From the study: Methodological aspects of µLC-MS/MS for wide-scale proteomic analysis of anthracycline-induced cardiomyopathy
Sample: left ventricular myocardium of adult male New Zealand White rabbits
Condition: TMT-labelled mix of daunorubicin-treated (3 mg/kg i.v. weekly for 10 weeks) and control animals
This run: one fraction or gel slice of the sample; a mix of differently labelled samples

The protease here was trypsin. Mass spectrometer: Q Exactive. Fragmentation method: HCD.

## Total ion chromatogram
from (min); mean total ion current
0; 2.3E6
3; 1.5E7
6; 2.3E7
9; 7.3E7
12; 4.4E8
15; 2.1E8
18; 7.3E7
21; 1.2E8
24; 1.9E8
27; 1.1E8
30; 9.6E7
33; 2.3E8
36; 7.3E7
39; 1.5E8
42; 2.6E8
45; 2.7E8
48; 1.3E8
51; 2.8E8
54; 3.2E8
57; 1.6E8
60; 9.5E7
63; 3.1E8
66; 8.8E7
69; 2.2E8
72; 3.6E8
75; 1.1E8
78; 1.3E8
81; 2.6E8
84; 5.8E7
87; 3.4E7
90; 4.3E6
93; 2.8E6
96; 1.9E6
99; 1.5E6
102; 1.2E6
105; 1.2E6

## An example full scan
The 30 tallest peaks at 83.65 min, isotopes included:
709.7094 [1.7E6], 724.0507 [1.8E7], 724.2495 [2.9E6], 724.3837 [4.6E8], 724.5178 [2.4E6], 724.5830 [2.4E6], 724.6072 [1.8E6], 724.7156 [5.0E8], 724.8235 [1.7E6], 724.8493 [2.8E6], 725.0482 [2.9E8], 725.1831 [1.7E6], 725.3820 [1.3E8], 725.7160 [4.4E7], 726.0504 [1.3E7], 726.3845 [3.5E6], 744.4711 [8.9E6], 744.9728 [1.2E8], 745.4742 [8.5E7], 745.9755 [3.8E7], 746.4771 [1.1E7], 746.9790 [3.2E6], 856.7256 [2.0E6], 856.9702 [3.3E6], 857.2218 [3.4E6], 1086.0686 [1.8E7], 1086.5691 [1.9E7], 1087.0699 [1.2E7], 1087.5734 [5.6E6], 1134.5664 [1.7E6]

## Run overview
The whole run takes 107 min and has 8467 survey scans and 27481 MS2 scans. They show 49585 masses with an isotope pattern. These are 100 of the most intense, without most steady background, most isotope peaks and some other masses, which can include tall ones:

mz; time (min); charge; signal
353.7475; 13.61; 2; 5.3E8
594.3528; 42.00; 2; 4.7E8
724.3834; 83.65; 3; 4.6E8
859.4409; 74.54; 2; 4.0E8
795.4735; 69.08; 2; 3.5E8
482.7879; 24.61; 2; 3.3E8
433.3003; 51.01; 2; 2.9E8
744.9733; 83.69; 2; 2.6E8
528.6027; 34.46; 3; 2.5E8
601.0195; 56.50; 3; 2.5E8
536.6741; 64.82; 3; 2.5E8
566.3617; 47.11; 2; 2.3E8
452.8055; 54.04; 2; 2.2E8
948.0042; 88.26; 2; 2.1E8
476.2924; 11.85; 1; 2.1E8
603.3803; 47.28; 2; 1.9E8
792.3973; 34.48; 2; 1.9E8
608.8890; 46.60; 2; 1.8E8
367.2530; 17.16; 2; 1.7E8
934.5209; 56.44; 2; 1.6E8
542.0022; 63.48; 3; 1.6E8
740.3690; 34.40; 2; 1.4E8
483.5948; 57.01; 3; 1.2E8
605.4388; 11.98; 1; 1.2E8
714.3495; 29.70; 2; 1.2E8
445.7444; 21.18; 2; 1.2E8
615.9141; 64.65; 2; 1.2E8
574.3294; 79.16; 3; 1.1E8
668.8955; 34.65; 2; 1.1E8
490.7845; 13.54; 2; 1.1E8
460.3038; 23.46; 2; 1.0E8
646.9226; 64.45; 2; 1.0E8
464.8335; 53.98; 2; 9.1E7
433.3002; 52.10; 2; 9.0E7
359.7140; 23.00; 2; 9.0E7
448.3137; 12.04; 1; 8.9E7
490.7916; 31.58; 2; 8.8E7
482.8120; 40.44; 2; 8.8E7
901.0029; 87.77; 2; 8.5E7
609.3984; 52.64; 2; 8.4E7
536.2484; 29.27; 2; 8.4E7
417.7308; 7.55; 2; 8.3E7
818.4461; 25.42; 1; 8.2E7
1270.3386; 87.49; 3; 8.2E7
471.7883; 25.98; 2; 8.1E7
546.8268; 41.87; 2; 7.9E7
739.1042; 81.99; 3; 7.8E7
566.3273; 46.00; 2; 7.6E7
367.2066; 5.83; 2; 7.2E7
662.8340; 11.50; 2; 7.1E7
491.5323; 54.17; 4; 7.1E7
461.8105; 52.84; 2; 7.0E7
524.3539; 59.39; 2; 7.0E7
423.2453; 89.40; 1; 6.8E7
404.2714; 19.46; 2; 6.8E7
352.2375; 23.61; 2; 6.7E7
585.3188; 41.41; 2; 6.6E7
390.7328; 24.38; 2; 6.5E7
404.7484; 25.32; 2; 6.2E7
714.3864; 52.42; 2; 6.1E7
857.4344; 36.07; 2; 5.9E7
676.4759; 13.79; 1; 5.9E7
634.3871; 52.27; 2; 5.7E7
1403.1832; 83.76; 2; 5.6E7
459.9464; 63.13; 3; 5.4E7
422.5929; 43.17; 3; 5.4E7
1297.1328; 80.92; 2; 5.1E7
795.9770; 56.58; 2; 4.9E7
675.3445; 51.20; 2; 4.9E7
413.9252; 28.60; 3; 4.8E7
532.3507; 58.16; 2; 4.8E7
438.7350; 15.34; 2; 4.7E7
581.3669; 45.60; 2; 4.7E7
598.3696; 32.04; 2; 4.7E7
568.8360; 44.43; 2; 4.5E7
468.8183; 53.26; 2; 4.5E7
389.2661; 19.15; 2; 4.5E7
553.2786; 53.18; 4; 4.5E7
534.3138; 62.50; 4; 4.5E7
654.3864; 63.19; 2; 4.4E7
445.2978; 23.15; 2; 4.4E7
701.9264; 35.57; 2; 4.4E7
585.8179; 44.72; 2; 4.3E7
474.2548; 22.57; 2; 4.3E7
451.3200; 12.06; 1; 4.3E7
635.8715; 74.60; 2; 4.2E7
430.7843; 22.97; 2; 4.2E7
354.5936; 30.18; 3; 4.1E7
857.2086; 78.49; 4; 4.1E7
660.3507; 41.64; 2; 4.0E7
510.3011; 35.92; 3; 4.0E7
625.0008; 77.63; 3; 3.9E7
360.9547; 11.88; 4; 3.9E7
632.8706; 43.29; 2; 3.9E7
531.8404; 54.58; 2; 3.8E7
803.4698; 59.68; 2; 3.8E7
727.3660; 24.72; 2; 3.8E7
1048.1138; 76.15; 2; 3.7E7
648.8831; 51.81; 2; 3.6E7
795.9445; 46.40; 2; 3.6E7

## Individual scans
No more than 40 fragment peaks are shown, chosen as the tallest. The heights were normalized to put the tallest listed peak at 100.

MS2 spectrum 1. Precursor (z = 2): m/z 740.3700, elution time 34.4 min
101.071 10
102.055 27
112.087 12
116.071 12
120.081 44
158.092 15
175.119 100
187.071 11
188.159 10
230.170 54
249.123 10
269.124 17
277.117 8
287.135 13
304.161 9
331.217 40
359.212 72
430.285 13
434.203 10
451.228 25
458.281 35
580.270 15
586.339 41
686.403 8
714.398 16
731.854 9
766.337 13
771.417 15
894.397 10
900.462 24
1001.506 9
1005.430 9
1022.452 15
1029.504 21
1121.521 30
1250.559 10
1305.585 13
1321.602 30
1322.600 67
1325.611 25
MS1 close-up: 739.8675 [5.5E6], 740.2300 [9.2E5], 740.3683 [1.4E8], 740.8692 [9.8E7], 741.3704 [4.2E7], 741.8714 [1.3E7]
Possible sequences:
#1 [+229.1629]-EVQQGEEFER (confidence 99%)
From: Adenylate kinase isoenzyme 1 (AK1, P00569) (or a close relative)
Fragment annotation: 101.07 is Q immonium, 102.06 is E immonium, 112.09 is R-NH3 immonium, 120.08 is F immonium, 158.09 is y1-NH3, 175.12 is y1, 187.07 is GE internal, 230.17 is whole tag, 249.12 is EF-CO internal, 277.12 is EF internal, 287.14 is y2-NH3, 304.16 is y2, 331.22 is a1, 359.21 is b1, 430.29 is a2, 434.20 is y3-NH3, 451.23 is y3, 458.28 is b2, 580.27 is y4, 586.34 is b3, 686.40 is a4, 714.40 is b4, 731.85 is precursor-NH3(2+), 766.34 is y6, 771.42 is b5, 894.40 is y7, 900.46 is b6, 1001.51 is a7, 1005.43 is y8-NH3, 1022.45 is y8, 1029.50 is b7, 1121.52 is y9

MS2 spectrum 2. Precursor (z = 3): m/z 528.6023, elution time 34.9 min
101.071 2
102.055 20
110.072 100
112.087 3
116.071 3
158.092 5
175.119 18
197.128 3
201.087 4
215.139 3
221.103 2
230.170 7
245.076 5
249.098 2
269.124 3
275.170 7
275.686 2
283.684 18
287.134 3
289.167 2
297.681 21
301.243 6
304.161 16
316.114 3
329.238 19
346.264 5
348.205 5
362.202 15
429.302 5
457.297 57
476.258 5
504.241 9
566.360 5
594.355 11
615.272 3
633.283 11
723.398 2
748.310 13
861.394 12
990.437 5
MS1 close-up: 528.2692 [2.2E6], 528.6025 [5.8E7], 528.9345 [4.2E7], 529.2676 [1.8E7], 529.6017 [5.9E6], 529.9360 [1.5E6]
Possible sequences:
#1 [+229.1629]-VQHELDEAEER (confidence 99%)
From: Myosin-7 (MYH7, G1TW48)
Fragment annotation: 101.07 is Q immonium, 102.06 is E immonium, 110.07 is H immonium, 112.09 is R-NH3 immonium, 158.09 is y1-NH3, 175.12 is y1, 201.09 is EA internal, 230.17 is whole tag, 245.08 is DE internal, 287.13 is y2-NH3, 289.17 is b3-NH3(2+), 297.68 is b3(2+), 301.24 is a1, 304.16 is y2, 316.11 is DEA internal, 329.24 is b1, 362.20 is b4(2+), 429.30 is a2, 457.30 is b2, 476.26 is b6(2+), 504.24 is y4, 566.36 is a3, 594.36 is b3, 615.27 is y5-H2O, 633.28 is y5, 723.40 is b4, 748.31 is y6, 861.39 is y7, 990.44 is y8

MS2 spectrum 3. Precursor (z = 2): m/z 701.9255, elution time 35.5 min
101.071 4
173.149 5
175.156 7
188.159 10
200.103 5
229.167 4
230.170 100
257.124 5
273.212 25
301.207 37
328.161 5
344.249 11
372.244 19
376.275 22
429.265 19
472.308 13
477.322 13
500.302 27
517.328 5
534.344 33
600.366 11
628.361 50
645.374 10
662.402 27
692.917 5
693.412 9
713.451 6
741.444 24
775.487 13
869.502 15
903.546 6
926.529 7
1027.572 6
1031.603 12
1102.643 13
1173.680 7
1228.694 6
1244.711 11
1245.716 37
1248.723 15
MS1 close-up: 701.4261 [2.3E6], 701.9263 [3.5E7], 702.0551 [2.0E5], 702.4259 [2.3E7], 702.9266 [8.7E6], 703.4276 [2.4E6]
Possible sequences:
#1 [+229.1629]-AAGAQIQGTK[+229.1629] (confidence 99%)
From: NAD(P) transhydrogenase, mitochondrial (NNT, A0A5F9CG18)
Fragment annotation: 101.07 is Q immonium, 200.10 is AQ internal, 230.17 is whole tag, 257.12 is GAQ internal, 273.21 is a1, 301.21 is b1, 328.16 is AGAQ internal, 344.25 is a2, 372.24 is b2, 376.28 is y1, 429.27 is b3, 472.31 is a4, 477.32 is y2, 500.30 is b4, 534.34 is y3, 600.37 is a5, 628.36 is b5, 645.37 is y4-NH3, 662.40 is y4, 692.92 is precursor-H2O(2+), 693.41 is precursor-NH3(2+), 713.45 is a6, 741.44 is b6, 775.49 is y5, 869.50 is b7, 903.55 is y6, 926.53 is b8, 1027.57 is b9, 1031.60 is y8, 1102.64 is y9

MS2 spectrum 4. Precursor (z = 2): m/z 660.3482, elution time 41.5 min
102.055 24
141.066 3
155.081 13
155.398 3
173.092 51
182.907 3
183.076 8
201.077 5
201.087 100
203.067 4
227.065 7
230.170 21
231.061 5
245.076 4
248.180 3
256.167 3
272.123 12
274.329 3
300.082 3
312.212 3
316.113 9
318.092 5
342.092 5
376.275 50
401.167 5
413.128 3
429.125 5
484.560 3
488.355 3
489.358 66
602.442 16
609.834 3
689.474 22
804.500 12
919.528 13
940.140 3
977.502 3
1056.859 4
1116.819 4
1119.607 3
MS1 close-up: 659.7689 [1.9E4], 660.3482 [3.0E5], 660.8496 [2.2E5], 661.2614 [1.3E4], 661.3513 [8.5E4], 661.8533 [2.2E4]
Possible sequences:
#1 AEAEDDSILK[+229.1629] (confidence 99%)
From: ATP synthase F(0) complex subunit e, mitochondrial (LOC108178113, G1U6B4)
Fragment annotation: 102.06 is E immonium, 173.09 is a2, 183.08 is b2-H2O, 201.09 is b2, 203.07 is DS internal, 227.07 is ED-H2O internal, 230.17 is whole tag, 231.06 is DD internal, 245.08 is ED internal, 272.12 is b3, 300.08 is DDS-H2O internal, 316.11 is AED internal, 318.09 is DDS internal, 376.28 is y1, 401.17 is b4, 489.36 is y2, 602.44 is y3, 689.47 is y4, 804.50 is y5, 919.53 is y6, 1119.61 is y8

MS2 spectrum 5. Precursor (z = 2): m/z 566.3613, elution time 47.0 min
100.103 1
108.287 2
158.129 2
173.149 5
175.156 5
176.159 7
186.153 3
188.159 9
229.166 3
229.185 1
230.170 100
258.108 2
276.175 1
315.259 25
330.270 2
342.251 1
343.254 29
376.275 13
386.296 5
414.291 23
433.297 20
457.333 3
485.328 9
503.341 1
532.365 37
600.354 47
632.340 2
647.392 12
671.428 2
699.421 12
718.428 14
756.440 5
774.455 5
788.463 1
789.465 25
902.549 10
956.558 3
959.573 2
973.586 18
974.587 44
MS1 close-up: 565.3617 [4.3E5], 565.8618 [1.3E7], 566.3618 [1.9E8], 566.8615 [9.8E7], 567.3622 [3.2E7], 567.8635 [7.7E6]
Possible sequences:
#1 [+229.1629]-LAADVGK[+229.1629] (confidence 99%)
From: ADP/ATP translocase 1 (SLC25A4, O46373)
Fragment annotation: 230.17 is whole tag, 258.11 is AAD internal, 315.26 is a1, 343.25 is b1, 376.28 is y1, 386.30 is a2, 414.29 is b2, 433.30 is y2, 457.33 is a3, 485.33 is b3, 532.37 is y3, 600.35 is b4, 647.39 is y4, 671.43 is a5, 699.42 is b5, 718.43 is y5, 756.44 is b6, 789.47 is y6

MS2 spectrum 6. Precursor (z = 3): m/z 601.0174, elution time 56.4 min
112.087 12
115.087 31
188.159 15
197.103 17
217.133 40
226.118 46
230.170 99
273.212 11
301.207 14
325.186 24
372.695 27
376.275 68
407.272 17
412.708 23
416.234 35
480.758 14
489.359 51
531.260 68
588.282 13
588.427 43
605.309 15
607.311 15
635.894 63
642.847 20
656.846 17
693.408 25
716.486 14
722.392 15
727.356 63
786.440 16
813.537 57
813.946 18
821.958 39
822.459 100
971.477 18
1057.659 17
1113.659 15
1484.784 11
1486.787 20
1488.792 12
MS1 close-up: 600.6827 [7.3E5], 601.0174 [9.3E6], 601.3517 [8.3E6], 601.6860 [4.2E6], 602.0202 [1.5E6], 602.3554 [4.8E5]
Possible sequences:
#1 [+229.1629]-ADDGRPFPQVIK[+229.1629] (confidence 99%)
From: Fructose-bisphosphate aldolase A (ALDOA, P00883)
Fragment annotation: 112.09 is R-NH3 immonium, 226.12 is PQ internal, 230.17 is whole tag, 273.21 is a1, 301.21 is b1, 325.19 is PQV internal, 372.70 is b5(2+), 376.28 is y1, 407.27 is y5(2+), 412.71 is b6-NH3(2+), 416.23 is b2, 489.36 is y2, 531.26 is b3, 588.28 is b4, 588.43 is y3, 607.31 is b9(2+), 635.89 is y9(2+), 656.85 is b10(2+), 693.41 is y10(2+), 716.49 is y4, 727.36 is b5-NH3, 813.54 is y5, 971.48 is b7-NH3, 1057.66 is y7

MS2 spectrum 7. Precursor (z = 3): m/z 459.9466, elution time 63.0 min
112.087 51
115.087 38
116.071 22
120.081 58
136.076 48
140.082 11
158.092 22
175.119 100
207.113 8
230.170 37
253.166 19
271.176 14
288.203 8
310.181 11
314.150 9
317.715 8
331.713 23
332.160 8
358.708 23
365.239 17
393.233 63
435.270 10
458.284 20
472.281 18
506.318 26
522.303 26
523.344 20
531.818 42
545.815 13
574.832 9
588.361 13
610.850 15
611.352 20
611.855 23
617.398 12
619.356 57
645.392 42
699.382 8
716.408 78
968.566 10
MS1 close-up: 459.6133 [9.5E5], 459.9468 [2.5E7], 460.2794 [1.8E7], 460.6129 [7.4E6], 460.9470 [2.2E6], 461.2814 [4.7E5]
Possible sequences:
#1 [+229.1629]-YLRPPSFLR (confidence 99%)
From: Alpha-crystallin B chain (CRYAB, P41316)
Fragment annotation: 112.09 is R-NH3 immonium, 120.08 is F immonium, 136.08 is Y immonium, 158.09 is y1-NH3, 175.12 is y1, 230.17 is whole tag, 271.18 is y2-NH3, 288.20 is y2, 310.18 is y5(2+), 314.15 is PSF-H2O internal, 331.71 is b3(2+), 332.16 is PSF internal, 358.71 is y6(2+), 365.24 is a1, 393.23 is b1, 435.27 is y3, 472.28 is b6(2+), 506.32 is b2, 522.30 is y4, 545.82 is b7(2+), 619.36 is y5, 645.39 is b3-NH3, 699.38 is y6-NH3, 716.41 is y6, 968.57 is y8-NH3

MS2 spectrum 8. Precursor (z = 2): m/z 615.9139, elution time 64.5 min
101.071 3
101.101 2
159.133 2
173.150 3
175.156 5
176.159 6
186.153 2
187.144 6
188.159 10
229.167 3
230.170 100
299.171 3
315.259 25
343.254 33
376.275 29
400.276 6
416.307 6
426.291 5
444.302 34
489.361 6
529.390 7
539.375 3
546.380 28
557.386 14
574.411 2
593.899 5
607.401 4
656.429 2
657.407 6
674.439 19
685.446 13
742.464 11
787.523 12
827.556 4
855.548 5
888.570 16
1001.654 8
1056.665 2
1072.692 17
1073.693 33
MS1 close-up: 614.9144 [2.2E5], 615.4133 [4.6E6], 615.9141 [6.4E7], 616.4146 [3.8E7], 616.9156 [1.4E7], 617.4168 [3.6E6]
Possible sequences:
#1 [+229.1629]-LTIQGLK[+229.1629] (confidence 99%)
From: Aconitate hydratase, mitochondrial (ACO2, G1TUX2)
Fragment annotation: 101.07 is Q immonium, 230.17 is whole tag, 299.17 is IQG internal, 315.26 is a1, 343.25 is b1, 376.28 is y1, 416.31 is a2, 426.29 is b2-H2O, 444.30 is b2, 489.36 is y2, 529.39 is a3, 539.38 is b3-H2O, 546.38 is y3, 557.39 is b3, 607.40 is precursor-NH3(2+), 656.43 is y4-H2O, 657.41 is y4-NH3, 674.44 is y4, 685.45 is b4, 742.46 is b5, 787.52 is y5, 827.56 is a6, 855.55 is b6, 888.57 is y6

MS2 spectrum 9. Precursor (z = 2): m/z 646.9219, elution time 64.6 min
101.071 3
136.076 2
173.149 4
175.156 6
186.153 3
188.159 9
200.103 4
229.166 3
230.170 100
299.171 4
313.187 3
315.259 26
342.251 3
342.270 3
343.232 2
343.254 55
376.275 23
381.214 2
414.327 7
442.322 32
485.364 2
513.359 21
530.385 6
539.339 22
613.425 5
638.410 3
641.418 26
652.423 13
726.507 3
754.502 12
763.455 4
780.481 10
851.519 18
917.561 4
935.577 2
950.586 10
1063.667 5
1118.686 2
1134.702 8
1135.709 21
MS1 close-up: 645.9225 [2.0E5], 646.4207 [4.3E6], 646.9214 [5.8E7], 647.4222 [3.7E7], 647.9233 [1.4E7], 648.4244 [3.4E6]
Possible sequences:
#1 [+229.1629]-LVAQLYK[+229.1629] (confidence 98%)
From: Citrate synthase (CS, A0A5F9DU85)
Fragment annotation: 101.07 is Q immonium, 136.08 is Y immonium, 200.10 is AQ internal, 230.17 is whole tag, 299.17 is VAQ internal, 313.19 is AQL internal, 315.26 is a1, 343.25 is b1, 376.28 is y1, 414.33 is a2, 442.32 is b2, 485.36 is a3, 513.36 is b3, 539.34 is y2, 613.43 is a4, 638.41 is precursor-NH3(2+), 641.42 is b4, 652.42 is y3, 726.51 is a5, 754.50 is b5, 763.46 is y4-NH3, 780.48 is y4, 851.52 is y5, 917.56 is b6, 950.59 is y6

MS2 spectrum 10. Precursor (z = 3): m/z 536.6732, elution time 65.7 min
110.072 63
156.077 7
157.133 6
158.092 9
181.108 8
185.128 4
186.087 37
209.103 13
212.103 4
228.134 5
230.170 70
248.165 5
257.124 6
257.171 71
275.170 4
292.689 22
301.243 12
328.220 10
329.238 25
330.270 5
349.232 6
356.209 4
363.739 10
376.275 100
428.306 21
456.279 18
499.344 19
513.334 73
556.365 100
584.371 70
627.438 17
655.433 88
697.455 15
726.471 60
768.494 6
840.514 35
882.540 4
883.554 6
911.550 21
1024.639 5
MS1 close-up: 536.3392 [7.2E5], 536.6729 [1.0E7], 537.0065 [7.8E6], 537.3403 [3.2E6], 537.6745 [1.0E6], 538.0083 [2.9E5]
Possible sequences:
#1 [+229.1629]-VVAGVANALAHK[+229.1629] (confidence 99%)
From: Hemoglobin subunit beta-1/2 (HBB1, P02057) (or a close relative)
Fragment annotation: 110.07 is H immonium, 157.13 is AL-CO internal, 158.09 is AN-CO internal, 181.11 is AH-CO internal, 185.13 is AL internal, 186.09 is AN internal, 209.10 is AH internal, 228.13 is VAG internal, 230.17 is whole tag, 257.12 is ANA internal, 257.17 is y2(2+), 292.69 is y3(2+), 301.24 is a1, 329.24 is b1, 349.23 is y4(2+), 376.28 is y1, 428.31 is b2, 499.34 is b3, 513.33 is y2, 556.37 is b4, 584.37 is y3, 627.44 is a5, 655.43 is b5, 697.46 is y4, 726.47 is b6, 768.49 is y5, 840.51 is b7, 882.54 is y6, 883.55 is a8, 911.55 is b8, 1024.64 is b9

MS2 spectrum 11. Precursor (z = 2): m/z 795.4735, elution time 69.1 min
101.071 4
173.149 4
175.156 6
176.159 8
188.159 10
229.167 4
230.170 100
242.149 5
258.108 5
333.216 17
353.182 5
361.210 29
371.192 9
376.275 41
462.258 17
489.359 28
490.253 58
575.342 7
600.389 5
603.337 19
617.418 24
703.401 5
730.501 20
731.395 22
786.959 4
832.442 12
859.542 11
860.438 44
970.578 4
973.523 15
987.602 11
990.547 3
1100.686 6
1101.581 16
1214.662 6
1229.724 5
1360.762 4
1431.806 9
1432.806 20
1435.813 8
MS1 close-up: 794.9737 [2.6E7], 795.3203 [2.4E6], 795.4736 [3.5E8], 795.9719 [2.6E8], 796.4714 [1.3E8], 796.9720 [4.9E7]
Possible sequences:
#1 [+229.1629]-MEIQEIQLK[+229.1629] (confidence 50%)
#2 [+229.1629]-MELQEIQLK[+229.1629] (confidence 50%)
From: Tropomyosin alpha-1 chain (TPM1, P58772)
Fragment annotation (first sequence): 101.07 is Q immonium, 230.17 is whole tag, 242.15 is IQ internal, 258.11 is QE internal, 333.22 is a1, 353.18 is EIQ-H2O internal, 361.21 is b1, 371.19 is EIQ internal, 376.28 is y1, 462.26 is a2, 489.36 is y2, 490.25 is b2, 575.34 is a3, 600.39 is y3-NH3, 603.34 is b3, 617.42 is y3, 703.40 is a4, 730.50 is y4, 731.40 is b4, 786.96 is precursor-NH3(2+), 832.44 is a5, 859.54 is y5, 860.44 is b5, 970.58 is y6-NH3, 973.52 is b6, 987.60 is y6, 1100.69 is y7, 1101.58 is b7, 1214.66 is b8, 1229.72 is y8

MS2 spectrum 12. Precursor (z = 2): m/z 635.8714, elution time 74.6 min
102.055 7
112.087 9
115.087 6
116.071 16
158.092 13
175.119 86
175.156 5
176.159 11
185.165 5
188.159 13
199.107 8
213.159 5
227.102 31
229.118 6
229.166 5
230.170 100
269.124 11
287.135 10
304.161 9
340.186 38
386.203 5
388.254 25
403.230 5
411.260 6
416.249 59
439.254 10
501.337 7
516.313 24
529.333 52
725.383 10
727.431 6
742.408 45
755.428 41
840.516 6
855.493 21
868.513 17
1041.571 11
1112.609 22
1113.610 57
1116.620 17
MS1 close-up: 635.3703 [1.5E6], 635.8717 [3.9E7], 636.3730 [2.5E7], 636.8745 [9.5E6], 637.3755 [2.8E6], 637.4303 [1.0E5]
Possible sequences:
#1 [+229.1629]-WLPELVER (confidence 99%)
From: Methylmalonate-semialdehyde/malonate-semialdehyde dehydrogenase [acylating], mitochondrial (ALDH6A1, G1U460)
Fragment annotation: 102.06 is E immonium, 112.09 is R-NH3 immonium, 158.09 is y1-NH3, 175.12 is y1, 185.17 is LV-CO internal, 199.11 is PE-CO internal, 213.16 is LV internal, 227.10 is PE internal, 229.12 is VE internal, 230.17 is whole tag, 287.14 is y2-NH3, 304.16 is y2, 340.19 is LPE internal, 386.20 is y3-NH3, 388.25 is a1, 403.23 is y3, 416.25 is b1, 439.25 is PELV internal, 501.34 is a2, 516.31 is y4, 529.33 is b2, 725.38 is y6-NH3, 727.43 is a4, 742.41 is y6, 755.43 is b4, 840.52 is a5, 855.49 is y7, 868.51 is b5

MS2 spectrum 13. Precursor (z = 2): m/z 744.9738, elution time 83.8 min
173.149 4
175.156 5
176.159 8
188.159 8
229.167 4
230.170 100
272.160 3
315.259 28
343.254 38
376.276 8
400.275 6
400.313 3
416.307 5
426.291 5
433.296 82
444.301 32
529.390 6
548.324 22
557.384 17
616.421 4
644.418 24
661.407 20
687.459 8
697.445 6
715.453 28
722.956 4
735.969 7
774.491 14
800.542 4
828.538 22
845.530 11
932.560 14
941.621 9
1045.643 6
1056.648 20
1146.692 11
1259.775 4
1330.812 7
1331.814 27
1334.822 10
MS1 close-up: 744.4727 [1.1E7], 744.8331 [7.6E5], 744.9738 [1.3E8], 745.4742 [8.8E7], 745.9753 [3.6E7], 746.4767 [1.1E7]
Possible sequences:
#1 [+229.1629]-LTLSALLDGK[+229.1629] (confidence 85%)
#2 [+229.1629]-LTLSALIDGK[+229.1629] (confidence 15%)
From: Non-selective voltage-gated ion channel VDAC1 (VDAC1, Q9TT15) (or a close relative)
Fragment annotation (first sequence): 230.17 is whole tag, 272.16 is LSA internal, 315.26 is a1, 343.25 is b1, 376.28 is y1, 416.31 is a2, 426.29 is b2-H2O, 433.30 is y2, 444.30 is b2, 529.39 is a3, 548.32 is y3, 557.38 is b3, 616.42 is a4, 644.42 is b4, 661.41 is y4, 687.46 is a5, 697.45 is b5-H2O, 715.45 is b5, 735.97 is precursor-H2O(2+), 774.49 is y5, 800.54 is a6, 828.54 is b6, 845.53 is y6, 932.56 is y7, 941.62 is b7, 1045.64 is y8, 1056.65 is b8, 1146.69 is y9

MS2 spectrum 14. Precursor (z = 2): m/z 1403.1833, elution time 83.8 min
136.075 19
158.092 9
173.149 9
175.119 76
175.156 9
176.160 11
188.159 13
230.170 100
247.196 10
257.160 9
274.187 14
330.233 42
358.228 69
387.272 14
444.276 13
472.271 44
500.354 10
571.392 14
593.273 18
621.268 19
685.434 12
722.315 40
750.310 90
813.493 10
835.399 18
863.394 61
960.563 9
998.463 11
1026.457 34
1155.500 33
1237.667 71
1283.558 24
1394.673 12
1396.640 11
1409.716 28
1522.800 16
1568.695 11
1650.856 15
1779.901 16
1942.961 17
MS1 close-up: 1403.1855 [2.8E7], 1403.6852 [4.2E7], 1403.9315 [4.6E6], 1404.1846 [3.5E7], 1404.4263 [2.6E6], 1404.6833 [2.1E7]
Possible sequences:
#1 [+229.1629]-QNC[+45.9877]ELYEQLGDYNFQNALLVR (confidence 99%)
From: Albumin (ALB, P49065)
Fragment annotation: 136.08 is Y immonium, 158.09 is y1-NH3, 175.12 is y1, 230.17 is whole tag, 257.16 is y2-NH3, 274.19 is y2, 330.23 is a1, 358.23 is b1, 387.27 is y3, 444.28 is a2, 472.27 is b2, 500.35 is y4, 571.39 is y5, 593.27 is a3, 621.27 is b3, 685.43 is y6, 722.32 is a4, 750.31 is b4, 813.49 is y7, 835.40 is a5, 863.39 is b5, 960.56 is y8, 998.46 is a6, 1026.46 is b6, 1155.50 is b7, 1237.67 is y10, 1283.56 is b8, 1394.67 is precursor-NH3(2+), 1396.64 is b9, 1409.72 is y12, 1522.80 is y13, 1568.70 is b11, 1650.86 is y14, 1779.90 is y15, 1942.96 is y16

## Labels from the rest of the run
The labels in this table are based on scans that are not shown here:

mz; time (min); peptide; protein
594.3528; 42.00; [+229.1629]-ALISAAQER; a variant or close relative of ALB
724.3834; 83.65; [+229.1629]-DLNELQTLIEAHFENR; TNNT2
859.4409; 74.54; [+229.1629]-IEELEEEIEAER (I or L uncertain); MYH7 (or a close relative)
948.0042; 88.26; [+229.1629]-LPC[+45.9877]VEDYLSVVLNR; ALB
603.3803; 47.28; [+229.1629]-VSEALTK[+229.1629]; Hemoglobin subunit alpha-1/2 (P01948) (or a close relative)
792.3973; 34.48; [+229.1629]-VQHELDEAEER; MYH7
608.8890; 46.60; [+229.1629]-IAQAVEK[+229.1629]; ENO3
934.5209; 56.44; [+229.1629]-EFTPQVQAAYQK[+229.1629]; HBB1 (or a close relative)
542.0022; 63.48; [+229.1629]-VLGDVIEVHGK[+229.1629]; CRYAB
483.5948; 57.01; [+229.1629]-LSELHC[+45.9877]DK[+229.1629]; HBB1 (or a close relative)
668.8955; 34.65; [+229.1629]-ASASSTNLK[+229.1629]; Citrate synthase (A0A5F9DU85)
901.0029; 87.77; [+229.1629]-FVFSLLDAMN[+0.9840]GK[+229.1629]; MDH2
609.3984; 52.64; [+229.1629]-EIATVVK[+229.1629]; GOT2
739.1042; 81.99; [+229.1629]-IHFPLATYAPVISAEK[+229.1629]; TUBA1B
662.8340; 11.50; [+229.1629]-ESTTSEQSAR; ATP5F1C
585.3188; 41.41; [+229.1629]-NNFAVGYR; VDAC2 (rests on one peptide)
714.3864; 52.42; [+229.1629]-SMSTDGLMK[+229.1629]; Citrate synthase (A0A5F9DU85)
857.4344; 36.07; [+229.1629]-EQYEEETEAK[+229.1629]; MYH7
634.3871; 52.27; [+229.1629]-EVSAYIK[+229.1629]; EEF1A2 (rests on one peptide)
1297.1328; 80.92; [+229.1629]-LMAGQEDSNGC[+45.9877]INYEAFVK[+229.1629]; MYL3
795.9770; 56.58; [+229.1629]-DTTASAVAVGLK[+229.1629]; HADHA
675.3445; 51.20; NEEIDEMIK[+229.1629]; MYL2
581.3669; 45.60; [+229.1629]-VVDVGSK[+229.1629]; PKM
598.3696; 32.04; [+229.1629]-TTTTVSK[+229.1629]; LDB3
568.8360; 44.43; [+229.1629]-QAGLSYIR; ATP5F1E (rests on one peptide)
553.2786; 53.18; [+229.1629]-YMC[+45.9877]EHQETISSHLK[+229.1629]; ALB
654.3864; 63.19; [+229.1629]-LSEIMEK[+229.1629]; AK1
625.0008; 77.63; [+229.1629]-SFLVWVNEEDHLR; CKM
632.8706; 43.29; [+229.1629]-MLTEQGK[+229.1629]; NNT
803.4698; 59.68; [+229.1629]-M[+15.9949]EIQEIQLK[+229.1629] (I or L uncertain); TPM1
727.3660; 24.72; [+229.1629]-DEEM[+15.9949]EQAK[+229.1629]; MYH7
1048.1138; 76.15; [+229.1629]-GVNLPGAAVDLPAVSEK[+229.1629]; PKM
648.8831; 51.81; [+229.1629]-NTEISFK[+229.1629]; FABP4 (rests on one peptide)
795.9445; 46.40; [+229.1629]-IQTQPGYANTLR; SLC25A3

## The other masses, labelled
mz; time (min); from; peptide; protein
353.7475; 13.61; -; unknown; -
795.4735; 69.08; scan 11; [+229.1629]-MEIQEIQLK[+229.1629] (I or L uncertain); TPM1
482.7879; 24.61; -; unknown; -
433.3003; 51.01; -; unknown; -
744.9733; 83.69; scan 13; [+229.1629]-LTLSALLDGK[+229.1629]; VDAC1 (or a close relative)
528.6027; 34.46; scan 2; [+229.1629]-VQHELDEAEER; MYH7
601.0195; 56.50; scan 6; [+229.1629]-ADDGRPFPQVIK[+229.1629]; ALDOA
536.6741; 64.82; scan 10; [+229.1629]-VVAGVANALAHK[+229.1629]; HBB1 (or a close relative)
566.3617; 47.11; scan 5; [+229.1629]-LAADVGK[+229.1629]; SLC25A4
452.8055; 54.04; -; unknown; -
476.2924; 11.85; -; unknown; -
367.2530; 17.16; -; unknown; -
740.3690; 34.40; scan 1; [+229.1629]-EVQQGEEFER; AK1 (or a close relative)
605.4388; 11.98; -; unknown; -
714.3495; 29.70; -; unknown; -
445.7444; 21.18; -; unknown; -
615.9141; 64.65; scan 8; [+229.1629]-LTIQGLK[+229.1629]; ACO2
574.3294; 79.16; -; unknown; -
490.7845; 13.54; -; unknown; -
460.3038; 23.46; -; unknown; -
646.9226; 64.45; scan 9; [+229.1629]-LVAQLYK[+229.1629]; Citrate synthase (A0A5F9DU85)
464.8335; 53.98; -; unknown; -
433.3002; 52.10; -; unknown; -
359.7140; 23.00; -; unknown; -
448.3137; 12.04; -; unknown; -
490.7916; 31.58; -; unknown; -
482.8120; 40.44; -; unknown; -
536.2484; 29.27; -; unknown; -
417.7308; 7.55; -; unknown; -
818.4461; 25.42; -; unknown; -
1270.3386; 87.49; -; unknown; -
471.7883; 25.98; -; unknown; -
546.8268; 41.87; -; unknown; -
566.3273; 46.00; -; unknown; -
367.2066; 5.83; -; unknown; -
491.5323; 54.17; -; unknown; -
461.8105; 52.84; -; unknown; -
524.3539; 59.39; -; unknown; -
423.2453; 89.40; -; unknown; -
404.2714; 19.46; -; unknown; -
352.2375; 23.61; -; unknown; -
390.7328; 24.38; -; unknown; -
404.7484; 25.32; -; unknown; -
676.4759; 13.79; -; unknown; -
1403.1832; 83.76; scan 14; [+229.1629]-QNC[+45.9877]ELYEQLGDYNFQNALLVR; ALB
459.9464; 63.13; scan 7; [+229.1629]-YLRPPSFLR; CRYAB
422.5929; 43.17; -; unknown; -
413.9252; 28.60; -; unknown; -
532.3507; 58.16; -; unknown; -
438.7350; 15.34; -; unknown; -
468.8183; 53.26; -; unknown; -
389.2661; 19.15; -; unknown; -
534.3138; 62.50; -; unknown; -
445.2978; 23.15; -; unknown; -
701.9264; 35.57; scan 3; [+229.1629]-AAGAQIQGTK[+229.1629]; NNT
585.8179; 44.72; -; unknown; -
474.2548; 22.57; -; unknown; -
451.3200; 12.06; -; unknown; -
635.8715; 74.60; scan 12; [+229.1629]-WLPELVER; ALDH6A1
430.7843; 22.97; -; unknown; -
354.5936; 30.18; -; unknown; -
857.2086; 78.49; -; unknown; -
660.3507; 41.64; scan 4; AEAEDDSILK[+229.1629]; ATP synthase F(0) complex subunit e, mitochondrial (G1U6B4)
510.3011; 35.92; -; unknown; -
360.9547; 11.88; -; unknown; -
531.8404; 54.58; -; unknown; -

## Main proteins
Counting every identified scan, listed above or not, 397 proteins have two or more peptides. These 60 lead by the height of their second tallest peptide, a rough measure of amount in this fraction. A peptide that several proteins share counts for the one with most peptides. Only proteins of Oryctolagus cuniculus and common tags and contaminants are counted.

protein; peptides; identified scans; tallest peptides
Myosin-7 (MYH7, G1TW48); 37; 105; 4.0E8 2.5E8 5.9E7
Albumin (ALB, P49065); 9; 41; 4.7E8 2.1E8 5.6E7
Hemoglobin subunit beta-1/2 (HBB1, P02057); 4; 49; 2.5E8 1.6E8 1.2E8
Troponin T, cardiac muscle (TNNT2, P09741); 5; 24; 4.6E8 1.2E8 3.1E7
Citrate synthase (CS, A0A5F9DU85); 8; 32; 1.1E8 1.0E8 6.1E7
Alpha-crystallin B chain (CRYAB, P41316); 6; 32; 1.6E8 5.4E7 7.2E6
Pyruvate kinase PKM (PKM, P11974); 8; 25; 8.2E7 4.7E7 3.7E7
Adenylate kinase isoenzyme 1 (AK1, P00569); 2; 7; 1.4E8 4.4E7
NAD(P) transhydrogenase, mitochondrial (NNT, A0A5F9CG18); 5; 14; 4.4E7 3.9E7 8.0E5
LIM domain binding 3 (LDB3, A0A5F9D453); 7; 24; 4.7E7 2.7E7 2.5E7
Succinate dehydrogenase [ubiquinone] iron-sulfur subunit, mitochondrial (SDHB, Q0QEY9); 2; 11; 3.0E7 2.7E7
Malate dehydrogenase (MDH2, U3KMH9); 9; 25; 8.5E7 2.5E7 5.0E6
Triosephosphate isomerase (TPI1, P00939); 5; 20; 1.6E8 2.4E7 6.8E6
Myozenin 2 (MYOZ2, G1SW85); 4; 17; 2.4E7 2.3E7 3.8E6
Fructose-bisphosphate aldolase A (ALDOA, P00883); 10; 26; 2.5E8 2.0E7 1.1E7
Vinculin (VCL, A0A5F9D1N8); 7; 19; 2.1E7 1.9E7 1.6E7
Serotransferrin (TF, P19134); 5; 19; 2.9E7 1.9E7 7.6E6
Very long-chain specific acyl-CoA dehydrogenase, mitochondrial (ACADVL, G1TLK9); 3; 8; 2.1E7 1.9E7 1.1E5
MICOS complex subunit MIC60 (IMMT, G1SYR9); 8; 20; 2.0E7 1.8E7 1.5E7
Beta-enolase (ENO3, P25704); 3; 14; 1.8E8 1.8E7 6.7E6
Filamin C (FLNC, A0A5F9DNN5); 14; 33; 1.6E7 1.5E7 1.5E7
Xin actin binding repeat containing 1 (XIRP1, G1U037); 6; 15; 1.4E7 1.3E7 5.0E6
Myoglobin (MB, P02170); 3; 12; 2.8E7 1.3E7 4.4E5
Titin (titin, O97791); 4; 11; 2.2E7 1.3E7 2.8E6
Endoplasmin (HSP90B1, O18750); 4; 10; 1.7E7 1.3E7 5.2E6
Titin (Q28733); 29; 68; 1.4E7 1.1E7 1.1E7
Creatine kinase M-type (CKM, P00563); 7; 25; 3.9E7 1.0E7 4.8E6
2-oxoglutarate dehydrogenase complex component E1 (OGDH, G1SHI9); 4; 9; 1.8E7 9.9E6 6.3E6
Histidine-rich glycoprotein (HRG, Q28640); 4; 11; 2.5E7 9.8E6 1.6E6
Myomesin 2 (MYOM2, G1T4T6); 8; 25; 1.3E7 8.9E6 7.8E6
S-formylglutathione hydrolase (ESD, A0A5F9CIR3); 4; 12; 1.3E7 8.4E6 1.4E6
Prohibitin (PHB2, G1U2E6); 2; 6; 1.7E7 8.3E6
Calnexin (CANX, G1U6H0); 3; 9; 1.2E7 8.0E6 4.3E6
Annexin A1 (ANXA1, P51662); 4; 8; 1.2E7 7.7E6 7.0E6
Myomesin-1 (MYOM1, A0A5F9D6W1); 4; 21; 1.2E7 7.3E6 3.3E6
Protein-glutamine gamma-glutamyltransferase 2 (TGM2, A0A5F9DRZ3); 4; 12; 2.0E7 7.2E6 7.4E5
Spectrin alpha chain, non-erythrocytic 1 (SPTAN1, G1T346); 7; 18; 9.8E6 6.9E6 1.5E6
ATP synthase subunit gamma (ATP5F1C, G1SM77); 2; 5; 7.1E7 6.9E6
Tubulin alpha chain (TUBA1B, A0A5F9CBL0); 6; 16; 7.8E7 6.3E6 4.7E6
Aconitate hydratase, mitochondrial (ACO2, G1TUX2); 8; 24; 1.2E8 6.2E6 2.6E6
Myosin-9 (MYH9, G1SL68); 7; 13; 6.5E6 6.0E6 3.9E6
Medium-chain acyl-CoA ligase ACSF2, mitochondrial (ACSF2, G1SI37); 4; 14; 1.6E7 5.7E6 1.1E6
Vitronectin (VTN, P22458); 4; 9; 7.4E6 5.6E6 8.7E5
Actin binding LIM protein 1 (ABLIM1, G1U0Q0); 3; 11; 1.7E7 5.4E6 1.5E6
Transitional endoplasmic reticulum ATPase (VCP, G1SR03); 5; 10; 5.7E6 5.4E6 3.8E6
SAMM50 sorting and assembly machinery component (SAMM50, G1TNW8); 3; 8; 7.0E6 5.2E6 1.1E6
Nucleoside diphosphate kinase (NME2, U3KNZ4); 3; 9; 1.3E7 5.1E6 1.8E6
Elongation factor Tu (TUFM, G1SI29); 5; 17; 1.0E7 4.9E6 8.3E5
small monomeric GTPase (RAB1A, G1TCS8); 3; 7; 8.5E6 4.8E6 2.0E6
Heterogeneous nuclear ribonucleoprotein K (HNRNPK, O19049); 3; 6; 9.5E6 4.8E6 4.5E5
Sorbin and SH3 domain containing 2 (SORBS2, A0A5F9C1X0); 3; 11; 2.1E7 4.7E6 4.6E5
Prohibitin (PHB1, G1SSJ7); 2; 7; 1.5E7 4.4E6
Spectrin beta chain (SPTBN1, G1SN11); 6; 15; 4.9E6 4.2E6 1.3E6
Titin (A0A5F9CAU8); 6; 14; 4.7E6 4.1E6 1.8E6
EH domain containing 4 (EHD4, G1TA48); 3; 9; 4.5E6 3.9E6 0
Proteasome subunit alpha type (PSMA4, G1T519); 3; 8; 4.9E6 3.9E6 1.3E6
Glutamate dehydrogenase 1, mitochondrial (GLUD1, A0A5F9D173); 2; 5; 5.5E6 3.9E6
KAT8 regulatory NSL complex subunit 1 like (KANSL1L, G1SRD2); 4; 16; 3.1E7 3.8E6 1.6E6
Methylmalonate-semialdehyde/malonate-semialdehyde dehydrogenase [acylating], mitochondrial (ALDH6A1, G1U460); 2; 8; 4.2E7 3.8E6
Hemopexin (HPX, P20058); 3; 12; 1.2E7 3.7E6 9.8E4